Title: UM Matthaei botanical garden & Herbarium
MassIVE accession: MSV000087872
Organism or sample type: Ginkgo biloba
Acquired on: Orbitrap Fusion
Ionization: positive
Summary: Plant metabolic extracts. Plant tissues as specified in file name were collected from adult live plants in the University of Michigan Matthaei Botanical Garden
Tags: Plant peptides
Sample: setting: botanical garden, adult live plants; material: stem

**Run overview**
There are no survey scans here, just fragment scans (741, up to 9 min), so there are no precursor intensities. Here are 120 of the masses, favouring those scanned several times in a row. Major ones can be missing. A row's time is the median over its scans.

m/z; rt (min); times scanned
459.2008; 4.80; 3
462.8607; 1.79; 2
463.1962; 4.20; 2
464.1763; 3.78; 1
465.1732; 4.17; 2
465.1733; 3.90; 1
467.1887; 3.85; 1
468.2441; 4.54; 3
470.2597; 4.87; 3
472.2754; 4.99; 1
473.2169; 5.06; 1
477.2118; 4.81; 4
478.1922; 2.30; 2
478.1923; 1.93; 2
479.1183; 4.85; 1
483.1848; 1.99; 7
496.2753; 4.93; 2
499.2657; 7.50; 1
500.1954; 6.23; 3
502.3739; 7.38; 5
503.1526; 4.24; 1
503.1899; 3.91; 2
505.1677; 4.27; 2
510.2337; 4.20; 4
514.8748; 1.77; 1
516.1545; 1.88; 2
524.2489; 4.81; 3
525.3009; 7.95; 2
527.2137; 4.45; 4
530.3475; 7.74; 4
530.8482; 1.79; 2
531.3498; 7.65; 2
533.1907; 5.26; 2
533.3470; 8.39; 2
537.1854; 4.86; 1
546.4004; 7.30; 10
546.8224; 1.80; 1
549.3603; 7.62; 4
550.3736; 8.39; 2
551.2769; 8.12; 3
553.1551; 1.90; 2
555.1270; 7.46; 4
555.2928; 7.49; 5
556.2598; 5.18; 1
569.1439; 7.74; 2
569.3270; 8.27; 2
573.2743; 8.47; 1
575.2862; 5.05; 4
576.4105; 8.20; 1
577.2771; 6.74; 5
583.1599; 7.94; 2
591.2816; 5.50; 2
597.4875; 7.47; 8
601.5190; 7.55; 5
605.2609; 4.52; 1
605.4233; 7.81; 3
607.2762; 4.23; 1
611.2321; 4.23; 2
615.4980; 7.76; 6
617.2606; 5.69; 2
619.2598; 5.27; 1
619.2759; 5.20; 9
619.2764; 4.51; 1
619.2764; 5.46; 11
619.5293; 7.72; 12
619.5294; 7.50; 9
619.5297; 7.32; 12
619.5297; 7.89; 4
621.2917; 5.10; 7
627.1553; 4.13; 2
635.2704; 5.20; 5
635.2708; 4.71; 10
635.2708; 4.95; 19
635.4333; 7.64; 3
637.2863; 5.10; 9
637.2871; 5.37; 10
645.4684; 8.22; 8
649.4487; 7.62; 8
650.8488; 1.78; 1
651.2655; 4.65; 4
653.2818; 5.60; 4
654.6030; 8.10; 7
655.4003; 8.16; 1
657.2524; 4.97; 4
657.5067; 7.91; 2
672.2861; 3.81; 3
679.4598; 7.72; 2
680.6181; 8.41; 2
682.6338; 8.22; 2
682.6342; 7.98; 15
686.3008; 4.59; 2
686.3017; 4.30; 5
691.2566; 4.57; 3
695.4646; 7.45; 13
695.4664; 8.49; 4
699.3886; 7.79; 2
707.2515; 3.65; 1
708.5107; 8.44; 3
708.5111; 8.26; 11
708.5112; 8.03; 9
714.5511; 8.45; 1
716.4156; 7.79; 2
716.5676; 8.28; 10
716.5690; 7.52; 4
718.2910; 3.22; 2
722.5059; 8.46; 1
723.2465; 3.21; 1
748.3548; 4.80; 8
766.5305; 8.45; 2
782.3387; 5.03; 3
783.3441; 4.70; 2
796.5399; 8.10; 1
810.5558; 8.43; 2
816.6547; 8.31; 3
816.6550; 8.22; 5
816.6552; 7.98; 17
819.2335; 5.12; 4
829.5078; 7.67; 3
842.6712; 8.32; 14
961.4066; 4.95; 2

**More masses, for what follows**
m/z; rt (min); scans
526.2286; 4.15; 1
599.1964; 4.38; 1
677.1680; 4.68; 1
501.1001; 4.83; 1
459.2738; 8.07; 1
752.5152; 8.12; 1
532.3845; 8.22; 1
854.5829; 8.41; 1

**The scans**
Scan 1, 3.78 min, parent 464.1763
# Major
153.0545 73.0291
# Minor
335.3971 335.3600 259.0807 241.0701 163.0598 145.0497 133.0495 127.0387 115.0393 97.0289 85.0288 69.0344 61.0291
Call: Putatively Gaultherin (C19H26O12, [M+NH4]+): COC(=O)c1ccccc1OC1OC(COC2OCC(O)C(O)C2O)C(O)C(O)C1O Stereochemistry is not determined.

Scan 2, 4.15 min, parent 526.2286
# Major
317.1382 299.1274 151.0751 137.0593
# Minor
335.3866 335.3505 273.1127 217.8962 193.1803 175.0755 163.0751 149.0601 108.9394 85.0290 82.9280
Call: Tentatively 4,7'-Epoxy-3'-methoxy-4',5,9,9'-lignanetetrol 9'-glucoside, COc1cc(C2Oc3c(O)cc(CCCO)cc3C2COC2OC(CO)C(O)C(O)C2O)ccc1O or a related isomer (C25H32O11, [M+NH4]+).
Candidates for C25H32O11 [M+NH4]+, with the chance of each: 4,7'-Epoxy-3'-methoxy-4',5,9,9'-lignanetetrol 9'-glucoside, COc1cc(C2Oc3c(O)cc(CCCO)cc3C2COC2OC(CO)C(O)C(O)C2O)ccc1O 0.28; Massonianoside D, COc1cc(C2Oc3c(O)cc(CCCO)cc3C2CO)ccc1OC1OC(CO)C(O)C(O)C1O 0.04; something else 0.68

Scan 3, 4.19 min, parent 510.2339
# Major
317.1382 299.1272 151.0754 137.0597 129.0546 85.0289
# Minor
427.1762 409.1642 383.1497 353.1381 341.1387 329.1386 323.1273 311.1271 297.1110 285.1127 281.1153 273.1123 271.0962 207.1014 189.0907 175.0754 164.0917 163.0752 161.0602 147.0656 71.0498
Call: Assigned ions: 317.1382 C18H21O5+, 299.1272 C18H19O4+, 151.0754 C9H11O2+, 137.0597 C8H9O2+, 129.0546 C6H9O3+, 85.0289 C4H5O2+. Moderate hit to Massonianoside B, COc1cc(C2Oc3c(O)cc(CCCO)cc3C2CO)ccc1OC1OC(C)C(O)C(O)C1O; C25H32O10 as [M+NH4]+. The formula is firmer than the structure.

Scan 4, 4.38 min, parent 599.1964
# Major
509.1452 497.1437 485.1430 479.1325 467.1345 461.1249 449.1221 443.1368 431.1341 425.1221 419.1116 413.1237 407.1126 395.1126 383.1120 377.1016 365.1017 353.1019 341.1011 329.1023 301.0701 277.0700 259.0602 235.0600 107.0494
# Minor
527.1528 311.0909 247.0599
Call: [M+H]+ of C27H34O15, probably Phloretin + C-Hex, C-Hex, O=C(CCc1ccc(O)cc1)c1c(O)c(C2OC(CO)C(O)C(O)C2O)c(O)c(C2OC(CO)C(O)C(O)C2O)c1O. Class: Linear 1,3-diarylpropanoids.
Candidates for C27H34O15 [M+H]+, with the chance of each: Phloretin + C-Hex, C-Hex, O=C(CCc1ccc(O)cc1)c1c(O)c(C2OC(CO)C(O)C(O)C2O)c(O)c(C2OC(CO)C(O)C(O)C2O)c1O 0.75; O=C(CCc1cc(C2OC(CO)C(O)C(O)C2O)c(O)c(C2OC(CO)C(O)C(O)C2O)c1)c1c(O)cc(O)cc1O 0.04; something else 0.21

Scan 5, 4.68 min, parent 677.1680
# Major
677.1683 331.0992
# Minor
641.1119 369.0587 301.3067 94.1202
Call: Tentatively Monoxerutin, CC1OC(OCC2OC(Oc3c(-c4ccc(O)c(O)c4)oc4cc(OCCO)cc(O)c4c3=O)C(O)C(O)C2O)C(O)C(O)C1O or a related isomer (C29H34O17, [M+Na]+). Class: Flavonoids.
Candidates for C29H34O17 [M+Na]+, with the chance of each: Monoxerutin, CC1OC(OCC2OC(Oc3c(-c4ccc(O)c(O)c4)oc4cc(OCCO)cc(O)c4c3=O)C(O)C(O)C2O)C(O)C(O)C1O 0.37; CC1OC(OCC2OC(Oc3c(-c4ccc(OCCO)c(O)c4)oc4cc(O)cc(O)c4c3=O)C(O)C(O)C2O)C(O)C(O)C1O 0.13; CC1OC(OCC2OC(Oc3c(-c4ccc(O)c(OCCO)c4)oc4cc(O)cc(O)c4c3=O)C(O)C(O)C2O)C(O)C(O)C1O 0.10; Spinacetin 3-rutinoside, COc1cc(-c2oc3cc(O)c(OC)c(O)c3c(=O)c2OC2OC(COC3OC(C)C(O)C(O)C3O)C(O)C(O)C2O)ccc1O 0.06; Limocitrin 3-rutinoside, COc1cc(-c2oc3c(OC)c(O)cc(O)c3c(=O)c2OC2OC(COC3OC(C)C(O)C(O)C3O)C(O)C(O)C2O)ccc1O 0.04; something else 0.30

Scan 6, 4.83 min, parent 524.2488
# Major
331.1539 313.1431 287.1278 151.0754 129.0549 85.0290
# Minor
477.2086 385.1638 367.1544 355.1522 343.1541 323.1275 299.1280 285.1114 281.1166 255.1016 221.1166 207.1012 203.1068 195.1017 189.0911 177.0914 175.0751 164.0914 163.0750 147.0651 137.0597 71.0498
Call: Fragment formulas: 331.1539 C19H23O5+, 313.1431 C19H21O4+, 287.1278 C17H19O4+. Formula C26H34O10, ion [M+NH4]+. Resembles Icariside E4 (COc1cc(C2Oc3c(OC)cc(CCCO)cc3C2CO)ccc1OC1OC(C)C(O)C(O)C1O) but not peak for peak; possibly an isomer.

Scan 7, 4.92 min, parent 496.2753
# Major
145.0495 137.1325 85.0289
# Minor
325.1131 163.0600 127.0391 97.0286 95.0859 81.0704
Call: Tentatively Jasminoside N, CC(C)=CCCC(C)=CCOC1OC(COC2OC(CO)C(O)C(O)C2O)C(O)C(O)C1O or a related isomer (C22H38O11, [M+NH4]+).
Candidates for C22H38O11 [M+NH4]+, with the chance of each: Jasminoside N, CC(C)=CCCC(C)=CCOC1OC(COC2OC(CO)C(O)C(O)C2O)C(O)C(O)C1O 0.12; C=CC(C)(CCC=C(C)C)OC1OC(CO)C(OC2OC(CO)C(O)C(O)C2O)C(O)C1O 0.09; CC(C)=CCCC(C)=CCOC1OC(CO)C(OC2OC(CO)C(O)C(O)C2O)C(O)C1O 0.06; C=CC(C)(CCC=C(C)C)OC1OC(COC2OC(CO)C(O)C(O)C2O)C(O)C(O)C1O (in silico) 0.03; something else 0.70

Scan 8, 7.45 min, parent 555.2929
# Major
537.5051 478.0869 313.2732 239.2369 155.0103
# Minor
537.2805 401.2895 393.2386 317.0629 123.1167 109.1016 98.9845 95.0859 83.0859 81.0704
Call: Mass differences fit C6H10O5 to 393.2386. Fragments: 313.2732 C19H37O3+, 239.2369 C16H31O+, 155.0103 C3H8O5P+. Probably LPI 16:0, C25H49O12P, as [M+H-H2O]+.

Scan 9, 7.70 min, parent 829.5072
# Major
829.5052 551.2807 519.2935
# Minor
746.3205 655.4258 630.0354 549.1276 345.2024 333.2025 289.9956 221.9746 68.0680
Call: [M+NH4]+ of C43H65N5O10; best candidate, uncertain: Telithromycin, CCC1OC(=O)C(C)C(=O)C(C)C(OC2OC(C)CC(N(C)C)C2O)C(C)(OC)CC(C)C(=O)C(C)C2N(CCCCn3cnc(-c4cccnc4)c3)C(=O)OC12C.

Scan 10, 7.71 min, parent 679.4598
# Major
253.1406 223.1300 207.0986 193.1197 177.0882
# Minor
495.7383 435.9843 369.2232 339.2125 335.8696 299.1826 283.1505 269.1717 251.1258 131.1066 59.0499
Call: [M+Na]+ of C33H68O12, probably PPG (11), CC(O)COC(C)COC(C)COC(C)COC(C)COC(C)COC(C)COC(C)COC(C)COC(C)COC(C)CO. This ion alone may not settle the call.

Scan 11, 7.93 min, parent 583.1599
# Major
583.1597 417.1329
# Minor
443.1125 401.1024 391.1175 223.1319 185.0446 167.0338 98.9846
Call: Fragments: 443.1125 C26H19O7+, 417.1329 C25H21O6+, 391.1175 C23H19O6+, 185.0446 C8H9O5+, 167.0338 C8H7O4+. Tentatively 2,3-Dihydroheveaflavone, COc1ccc(-c2cc(=O)c3c(O)cc(OC)c(-c4cc(C5CC(=O)c6c(O)cc(OC)cc6O5)ccc4O)c3o2)cc1 or a related isomer (C33H26O10, [M+H]+).
Candidates for C33H26O10 [M+H]+, with the chance of each: 2,3-Dihydroheveaflavone, COc1ccc(-c2cc(=O)c3c(O)cc(OC)c(-c4cc(C5CC(=O)c6c(O)cc(OC)cc6O5)ccc4O)c3o2)cc1 0.17; COc1ccc(-c2cc(=O)c3c(O)cc(O)c(-c4cc(C5CC(=O)c6c(O)cc(OC)cc6O5)ccc4OC)c3o2)cc1 0.11; something else 0.72

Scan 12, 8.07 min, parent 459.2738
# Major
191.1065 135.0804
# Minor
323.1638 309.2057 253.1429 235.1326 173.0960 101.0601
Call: [M+H]+ of C27H38O6, probably CCCCOCCOCC(O)COc1ccc(C(C)(C)c2ccc(OCC3CO3)cc2)cc1.
Candidates for C27H38O6 [M+H]+, with the chance of each: CCCCOCCOCC(O)COc1ccc(C(C)(C)c2ccc(OCC3CO3)cc2)cc1 0.70; something else 0.30

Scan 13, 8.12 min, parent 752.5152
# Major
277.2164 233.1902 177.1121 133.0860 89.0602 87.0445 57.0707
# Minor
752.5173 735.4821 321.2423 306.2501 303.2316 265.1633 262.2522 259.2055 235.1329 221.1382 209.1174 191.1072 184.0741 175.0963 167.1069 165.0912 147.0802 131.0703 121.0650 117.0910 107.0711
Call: [M+NH4]+ of C38H70O13, probably CC(C)(C)CC(C)(C)c1ccc(OCCOCCOCCOCCOCCOCCOCCOCCOCCOCCOCCOCCO)cc1. Class: Benzene and substituted derivatives.
Candidates for C38H70O13 [M+NH4]+, with the chance of each: CC(C)(C)CC(C)(C)c1ccc(OCCOCCOCCOCCOCCOCCOCCOCCOCCOCCOCCOCCO)cc1 0.73; CCCCCCCCc1ccc(OCCOCCOCCOCCOCCOCCOCCOCCOCCOCCOCCOCCO)cc1 0.04; something else 0.23

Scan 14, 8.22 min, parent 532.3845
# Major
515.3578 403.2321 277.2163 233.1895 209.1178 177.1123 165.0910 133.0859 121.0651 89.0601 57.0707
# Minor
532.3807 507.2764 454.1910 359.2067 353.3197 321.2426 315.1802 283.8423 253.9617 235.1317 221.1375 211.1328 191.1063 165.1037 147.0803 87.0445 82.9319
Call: Mass differences fit NH3 to 515.3578. Fragment formulas: 515.3578 C28H51O8+, 403.2321 C20H35O8+, 277.2163 C18H29O2+, 165.0910 C10H13O2+, 121.0651 C8H9O+, 57.0707 C4H9+. [M+NH4]+ of C28H50O8, probably CC(C)(C)CC(C)(C)c1ccc(OCCOCCOCCOCCOCCOCCOCCO)cc1.
Candidates for C28H50O8 [M+NH4]+, with the chance of each: CC(C)(C)CC(C)(C)c1ccc(OCCOCCOCCOCCOCCOCCOCCO)cc1 0.79; something else 0.21

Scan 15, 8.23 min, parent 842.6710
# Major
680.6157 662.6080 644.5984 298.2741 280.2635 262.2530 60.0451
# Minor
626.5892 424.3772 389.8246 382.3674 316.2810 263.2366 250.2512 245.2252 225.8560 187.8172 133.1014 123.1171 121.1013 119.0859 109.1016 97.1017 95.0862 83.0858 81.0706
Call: Mass differences fit C6H12O6 to 662.6080. Probably HexCer 42:2;O4, C48H91NO10, as [M+H]+.

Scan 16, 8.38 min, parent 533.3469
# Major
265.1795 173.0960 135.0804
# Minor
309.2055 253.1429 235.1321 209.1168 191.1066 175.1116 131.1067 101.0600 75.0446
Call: Fragments: 265.1795 C16H25O3+, 135.0804 C9H11O+. [M+H]+ of C31H48O7, probably CCCCOCCOCC(O)COc1ccc(C(C)(C)c2ccc(OCC(O)COCCCC)cc2)cc1. Class: Benzene and substituted derivatives.
Candidates for C31H48O7 [M+H]+, with the chance of each: CCCCOCCOCC(O)COc1ccc(C(C)(C)c2ccc(OCC(O)COCCCC)cc2)cc1 0.74; something else 0.26

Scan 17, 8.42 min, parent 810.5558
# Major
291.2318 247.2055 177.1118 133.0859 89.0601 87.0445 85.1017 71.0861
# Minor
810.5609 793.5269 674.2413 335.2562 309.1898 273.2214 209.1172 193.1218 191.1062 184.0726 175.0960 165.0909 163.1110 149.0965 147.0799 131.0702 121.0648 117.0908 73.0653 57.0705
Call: Tentatively CCCCCCCCCc1ccc(OCCOCCOCCOCCOCCOCCOCCOCCOCCOCCOCCOCCOCCO)cc1 or a related isomer (C41H76O14, [M+NH4]+).
Candidates for C41H76O14 [M+NH4]+, with the chance of each: CCCCCCCCCc1ccc(OCCOCCOCCOCCOCCOCCOCCOCCOCCOCCOCCOCCOCCO)cc1 0.23; CCCCCCC(C)(C)c1ccc(OCCOCCOCCOCCOCCOCCOCCOCCOCCOCCOCCOCCOCCO)cc1 0.05; CCC(C)CCC(CC)c1ccc(OCCOCCOCCOCCOCCOCCOCCOCCOCCOCCOCCOCCOCCO)cc1 0.05; CCCCCC(C)(CC)c1ccc(OCCOCCOCCOCCOCCOCCOCCOCCOCCOCCOCCOCCOCCO)cc1 0.03; something else 0.64

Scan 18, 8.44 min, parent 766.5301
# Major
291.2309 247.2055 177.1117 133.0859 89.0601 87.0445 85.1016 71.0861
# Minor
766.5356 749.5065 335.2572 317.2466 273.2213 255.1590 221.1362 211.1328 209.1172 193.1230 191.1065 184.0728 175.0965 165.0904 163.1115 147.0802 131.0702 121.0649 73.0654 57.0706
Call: Fragments: 291.2309 C19H31O2+, 133.0859 C6H13O3+, 89.0601 C4H9O2+. Tentatively CCCCCCCCCc1ccc(OCCOCCOCCOCCOCCOCCOCCOCCOCCOCCOCCOCCO)cc1 or a related isomer (C39H72O13, [M+NH4]+).
Candidates for C39H72O13 [M+NH4]+, with the chance of each: CCCCCCCCCc1ccc(OCCOCCOCCOCCOCCOCCOCCOCCOCCOCCOCCOCCO)cc1 0.33; CCCCCCC(C)(C)c1ccc(OCCOCCOCCOCCOCCOCCOCCOCCOCCOCCOCCOCCO)cc1 0.04; something else 0.63

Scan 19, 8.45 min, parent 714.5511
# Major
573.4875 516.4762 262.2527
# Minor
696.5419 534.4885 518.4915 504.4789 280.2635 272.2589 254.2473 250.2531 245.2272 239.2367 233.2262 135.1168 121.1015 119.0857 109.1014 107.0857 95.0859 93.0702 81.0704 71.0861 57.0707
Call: Mass differences fit C6H12O6 to 534.4885. A weak lead: HexCer 34:2;O3, C40H75NO9, [M+H]+.

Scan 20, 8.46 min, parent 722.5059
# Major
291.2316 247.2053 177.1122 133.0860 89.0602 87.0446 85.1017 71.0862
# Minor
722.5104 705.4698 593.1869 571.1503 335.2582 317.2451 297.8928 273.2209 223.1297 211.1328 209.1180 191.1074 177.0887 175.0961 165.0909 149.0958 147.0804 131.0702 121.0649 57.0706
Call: Tentatively CCCCCCCCCc1ccc(OCCOCCOCCOCCOCCOCCOCCOCCOCCOCCOCCO)cc1 or a related isomer (C37H68O12, [M+NH4]+).
Candidates for C37H68O12 [M+NH4]+, with the chance of each: CCCCCCCCCc1ccc(OCCOCCOCCOCCOCCOCCOCCOCCOCCOCCOCCO)cc1 0.37; CCCCCCC(C)(C)c1ccc(OCCOCCOCCOCCOCCOCCOCCOCCOCCOCCOCCO)cc1 0.11; CCC(C)CCC(CC)c1ccc(OCCOCCOCCOCCOCCOCCOCCOCCOCCOCCOCCO)cc1 0.06; something else 0.46

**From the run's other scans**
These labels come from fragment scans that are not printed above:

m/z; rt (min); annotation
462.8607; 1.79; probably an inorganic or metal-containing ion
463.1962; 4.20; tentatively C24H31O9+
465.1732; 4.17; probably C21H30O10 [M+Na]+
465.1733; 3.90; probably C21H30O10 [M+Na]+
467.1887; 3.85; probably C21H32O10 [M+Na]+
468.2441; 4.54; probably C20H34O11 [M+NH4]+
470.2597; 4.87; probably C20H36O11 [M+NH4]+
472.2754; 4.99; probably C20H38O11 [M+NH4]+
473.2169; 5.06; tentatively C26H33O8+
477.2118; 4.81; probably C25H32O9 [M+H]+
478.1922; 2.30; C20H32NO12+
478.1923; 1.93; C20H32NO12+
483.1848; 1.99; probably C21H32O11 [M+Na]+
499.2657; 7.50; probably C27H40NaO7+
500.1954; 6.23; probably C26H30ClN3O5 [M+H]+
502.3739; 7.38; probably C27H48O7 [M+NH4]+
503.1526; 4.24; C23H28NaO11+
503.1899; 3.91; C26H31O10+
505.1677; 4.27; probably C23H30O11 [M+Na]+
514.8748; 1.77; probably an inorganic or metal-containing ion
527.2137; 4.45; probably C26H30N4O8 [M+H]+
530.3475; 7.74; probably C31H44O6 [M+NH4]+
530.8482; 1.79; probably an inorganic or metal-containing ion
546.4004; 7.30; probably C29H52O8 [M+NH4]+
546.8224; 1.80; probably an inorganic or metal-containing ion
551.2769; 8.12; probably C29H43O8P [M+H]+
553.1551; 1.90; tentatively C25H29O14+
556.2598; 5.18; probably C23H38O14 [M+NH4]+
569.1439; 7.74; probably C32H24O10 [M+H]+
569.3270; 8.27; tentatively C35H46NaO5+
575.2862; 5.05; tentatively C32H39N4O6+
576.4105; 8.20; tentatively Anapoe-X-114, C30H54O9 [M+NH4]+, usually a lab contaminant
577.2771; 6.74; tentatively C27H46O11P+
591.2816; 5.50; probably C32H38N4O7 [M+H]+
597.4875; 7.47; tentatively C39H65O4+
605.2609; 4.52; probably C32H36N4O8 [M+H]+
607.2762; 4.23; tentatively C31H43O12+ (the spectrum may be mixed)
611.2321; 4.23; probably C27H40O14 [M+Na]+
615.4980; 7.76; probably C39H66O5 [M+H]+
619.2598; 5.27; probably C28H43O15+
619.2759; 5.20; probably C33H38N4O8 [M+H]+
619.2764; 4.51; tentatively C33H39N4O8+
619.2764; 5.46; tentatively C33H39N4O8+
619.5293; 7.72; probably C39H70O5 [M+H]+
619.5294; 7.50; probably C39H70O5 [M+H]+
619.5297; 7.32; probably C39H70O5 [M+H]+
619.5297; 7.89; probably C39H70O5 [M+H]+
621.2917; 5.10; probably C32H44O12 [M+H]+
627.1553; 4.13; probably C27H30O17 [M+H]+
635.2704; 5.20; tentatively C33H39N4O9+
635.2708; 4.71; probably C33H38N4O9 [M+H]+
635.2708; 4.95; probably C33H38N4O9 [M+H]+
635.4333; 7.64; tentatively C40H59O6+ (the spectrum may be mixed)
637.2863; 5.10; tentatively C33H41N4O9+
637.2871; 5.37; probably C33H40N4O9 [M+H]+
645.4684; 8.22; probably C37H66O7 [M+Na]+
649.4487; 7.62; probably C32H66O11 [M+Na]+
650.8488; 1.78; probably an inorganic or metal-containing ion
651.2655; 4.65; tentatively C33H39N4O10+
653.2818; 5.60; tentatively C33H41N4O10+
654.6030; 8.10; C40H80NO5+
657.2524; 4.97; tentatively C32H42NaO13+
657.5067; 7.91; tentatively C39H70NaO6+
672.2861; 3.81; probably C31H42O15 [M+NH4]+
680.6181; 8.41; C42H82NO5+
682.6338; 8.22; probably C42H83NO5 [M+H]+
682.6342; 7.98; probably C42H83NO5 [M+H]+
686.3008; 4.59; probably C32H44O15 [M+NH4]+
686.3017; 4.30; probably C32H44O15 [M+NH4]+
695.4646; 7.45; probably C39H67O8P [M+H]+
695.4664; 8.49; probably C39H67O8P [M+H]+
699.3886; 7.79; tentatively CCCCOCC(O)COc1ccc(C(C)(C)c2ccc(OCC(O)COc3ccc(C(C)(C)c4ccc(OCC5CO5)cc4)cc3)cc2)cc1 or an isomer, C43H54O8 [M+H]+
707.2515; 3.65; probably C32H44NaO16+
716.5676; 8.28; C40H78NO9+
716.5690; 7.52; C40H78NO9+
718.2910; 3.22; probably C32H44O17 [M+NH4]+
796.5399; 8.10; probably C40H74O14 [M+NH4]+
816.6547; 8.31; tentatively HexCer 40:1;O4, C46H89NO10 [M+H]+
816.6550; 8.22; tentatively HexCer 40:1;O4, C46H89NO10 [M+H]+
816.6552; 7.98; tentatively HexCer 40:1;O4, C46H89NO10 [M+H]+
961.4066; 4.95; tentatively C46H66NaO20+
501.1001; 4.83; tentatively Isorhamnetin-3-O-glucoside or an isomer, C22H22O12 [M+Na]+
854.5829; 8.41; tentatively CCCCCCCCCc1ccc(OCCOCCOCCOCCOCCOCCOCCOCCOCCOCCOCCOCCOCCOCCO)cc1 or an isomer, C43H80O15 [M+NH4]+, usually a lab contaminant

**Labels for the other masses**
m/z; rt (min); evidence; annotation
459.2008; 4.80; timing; probably [M+H-H2O]+ of the molecule that gives 477.2118 (C25H32O9)
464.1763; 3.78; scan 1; putatively Gaultherin or an isomer, C19H26O12 [M+NH4]+
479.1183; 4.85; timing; probably [M+H]+ of the molecule that gives 501.1001 (tentatively Isorhamnetin-3-O-glucoside or an isomer)
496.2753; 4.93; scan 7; tentatively Jasminoside N or an isomer, C22H38O11 [M+NH4]+
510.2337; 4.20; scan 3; tentatively Massonianoside B or an isomer, C25H32O10 [M+NH4]+
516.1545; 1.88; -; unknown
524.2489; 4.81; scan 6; tentatively Icariside E4 or an isomer, C26H34O10 [M+NH4]+
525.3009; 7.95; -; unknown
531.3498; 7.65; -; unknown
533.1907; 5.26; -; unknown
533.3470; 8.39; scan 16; likely CCCCOCCOCC(O)COc1ccc(C(C)(C)c2ccc(OCC(O)COCCCC)cc2)cc1, C31H48O7 [M+H]+, usually a lab contaminant
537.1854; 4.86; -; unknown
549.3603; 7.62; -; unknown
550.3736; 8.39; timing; probably [M+NH4]+ of the molecule that gives 533.3470 (C31H48O7), usually a lab contaminant
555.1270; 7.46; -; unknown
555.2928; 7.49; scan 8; likely LPI 16:0, C25H49O12P [M+H-H2O]+
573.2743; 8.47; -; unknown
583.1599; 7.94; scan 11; tentatively 2,3-Dihydroheveaflavone or an isomer, C33H26O10 [M+H]+
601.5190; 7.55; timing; probably [M+H-H2O]+ of the molecule that gives 619.5294 (C39H70O5)
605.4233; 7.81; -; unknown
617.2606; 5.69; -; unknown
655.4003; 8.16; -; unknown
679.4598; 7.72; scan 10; likely PPG (11), C33H68O12 [M+Na]+, usually a lab contaminant
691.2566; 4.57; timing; probably [M+Na]+ of the molecule that gives 686.3008 (C32H44O15)
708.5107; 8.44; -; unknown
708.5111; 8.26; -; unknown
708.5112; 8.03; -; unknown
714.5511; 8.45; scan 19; tentatively HexCer 34:2;O3, C40H75NO9 [M+H]+
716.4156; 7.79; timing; probably [M+NH4]+ of the molecule that gives 699.3886 (C43H54O8)
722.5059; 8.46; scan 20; tentatively CCCCCCCCCc1ccc(OCCOCCOCCOCCOCCOCCOCCOCCOCCOCCOCCO)cc1 or an isomer, C37H68O12 [M+NH4]+, usually a lab contaminant
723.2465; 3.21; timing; probably [M+Na]+ of the molecule that gives 718.2910 (C32H44O17)
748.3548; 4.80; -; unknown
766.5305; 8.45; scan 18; tentatively CCCCCCCCCc1ccc(OCCOCCOCCOCCOCCOCCOCCOCCOCCOCCOCCOCCO)cc1 or an isomer, C39H72O13 [M+NH4]+, usually a lab contaminant
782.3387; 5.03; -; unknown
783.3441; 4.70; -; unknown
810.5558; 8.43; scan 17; tentatively CCCCCCCCCc1ccc(OCCOCCOCCOCCOCCOCCOCCOCCOCCOCCOCCOCCOCCO)cc1 or an isomer, C41H76O14 [M+NH4]+, usually a lab contaminant
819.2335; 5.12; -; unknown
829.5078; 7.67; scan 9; tentatively Telithromycin, C43H65N5O10 [M+NH4]+
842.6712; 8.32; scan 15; likely HexCer 42:2;O4, C48H91NO10 [M+H]+
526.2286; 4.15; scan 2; tentatively 4,7'-Epoxy-3'-methoxy-4',5,9,9'-lignanetetrol 9'-glucoside or an isomer, C25H32O11 [M+NH4]+
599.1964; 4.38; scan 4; likely Phloretin + C-Hex, C-Hex, C27H34O15 [M+H]+
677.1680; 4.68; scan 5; tentatively Monoxerutin or an isomer, C29H34O17 [M+Na]+
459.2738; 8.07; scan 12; likely CCCCOCCOCC(O)COc1ccc(C(C)(C)c2ccc(OCC3CO3)cc2)cc1, C27H38O6 [M+H]+, usually a lab contaminant
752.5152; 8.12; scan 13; likely CC(C)(C)CC(C)(C)c1ccc(OCCOCCOCCOCCOCCOCCOCCOCCOCCOCCOCCOCCO)cc1, C38H70O13 [M+NH4]+, usually a lab contaminant
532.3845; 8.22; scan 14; likely CC(C)(C)CC(C)(C)c1ccc(OCCOCCOCCOCCOCCOCCOCCO)cc1, C28H50O8 [M+NH4]+, usually a lab contaminant

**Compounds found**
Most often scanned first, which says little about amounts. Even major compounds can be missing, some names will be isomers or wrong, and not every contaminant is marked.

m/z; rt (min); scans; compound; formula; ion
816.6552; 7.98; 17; tentatively HexCer 40:1;O4; C46H89NO10; [M+H]+
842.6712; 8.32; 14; likely HexCer 42:2;O4; C48H91NO10; [M+H]+
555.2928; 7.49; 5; likely LPI 16:0; C25H49O12P; [M+H-H2O]+
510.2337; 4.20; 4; tentatively Massonianoside B or an isomer; C25H32O10; [M+NH4]+
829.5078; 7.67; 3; tentatively Telithromycin; C43H65N5O10; [M+NH4]+
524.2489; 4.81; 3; tentatively Icariside E4 or an isomer; C26H34O10; [M+NH4]+
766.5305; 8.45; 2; tentatively CCCCCCCCCc1ccc(OCCOCCOCCOCCOCCOCCOCCOCCOCCOCCOCCOCCO)cc1 or an isomer, usually a lab contaminant; C39H72O13; [M+NH4]+
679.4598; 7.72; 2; likely PPG (11), usually a lab contaminant; C33H68O12; [M+Na]+
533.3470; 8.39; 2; likely CCCCOCCOCC(O)COc1ccc(C(C)(C)c2ccc(OCC(O)COCCCC)cc2)cc1, usually a lab contaminant; C31H48O7; [M+H]+
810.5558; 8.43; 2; tentatively CCCCCCCCCc1ccc(OCCOCCOCCOCCOCCOCCOCCOCCOCCOCCOCCOCCOCCO)cc1 or an isomer, usually a lab contaminant; C41H76O14; [M+NH4]+
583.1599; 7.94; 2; tentatively 2,3-Dihydroheveaflavone or an isomer; C33H26O10; [M+H]+
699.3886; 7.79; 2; tentatively CCCCOCC(O)COc1ccc(C(C)(C)c2ccc(OCC(O)COc3ccc(C(C)(C)c4ccc(OCC5CO5)cc4)cc3)cc2)cc1 or an isomer; C43H54O8; [M+H]+
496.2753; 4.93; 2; tentatively Jasminoside N or an isomer; C22H38O11; [M+NH4]+
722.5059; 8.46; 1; tentatively CCCCCCCCCc1ccc(OCCOCCOCCOCCOCCOCCOCCOCCOCCOCCOCCO)cc1 or an isomer, usually a lab contaminant; C37H68O12; [M+NH4]+
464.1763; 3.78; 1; putatively Gaultherin or an isomer; C19H26O12; [M+NH4]+
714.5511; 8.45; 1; tentatively HexCer 34:2;O3; C40H75NO9; [M+H]+
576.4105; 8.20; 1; tentatively Anapoe-X-114, usually a lab contaminant; C30H54O9; [M+NH4]+
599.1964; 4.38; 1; likely Phloretin + C-Hex, C-Hex; C27H34O15; [M+H]+
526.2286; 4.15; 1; tentatively 4,7'-Epoxy-3'-methoxy-4',5,9,9'-lignanetetrol 9'-glucoside or an isomer; C25H32O11; [M+NH4]+
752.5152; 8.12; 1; likely CC(C)(C)CC(C)(C)c1ccc(OCCOCCOCCOCCOCCOCCOCCOCCOCCOCCOCCOCCO)cc1, usually a lab contaminant; C38H70O13; [M+NH4]+
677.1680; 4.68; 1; tentatively Monoxerutin or an isomer; C29H34O17; [M+Na]+
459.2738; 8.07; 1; likely CCCCOCCOCC(O)COc1ccc(C(C)(C)c2ccc(OCC3CO3)cc2)cc1, usually a lab contaminant; C27H38O6; [M+H]+
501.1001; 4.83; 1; tentatively Isorhamnetin-3-O-glucoside or an isomer; C22H22O12; [M+Na]+
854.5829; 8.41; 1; tentatively CCCCCCCCCc1ccc(OCCOCCOCCOCCOCCOCCOCCOCCOCCOCCOCCOCCOCCOCCO)cc1 or an isomer, usually a lab contaminant; C43H80O15; [M+NH4]+
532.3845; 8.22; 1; likely CC(C)(C)CC(C)(C)c1ccc(OCCOCCOCCOCCOCCOCCOCCO)cc1, usually a lab contaminant; C28H50O8; [M+NH4]+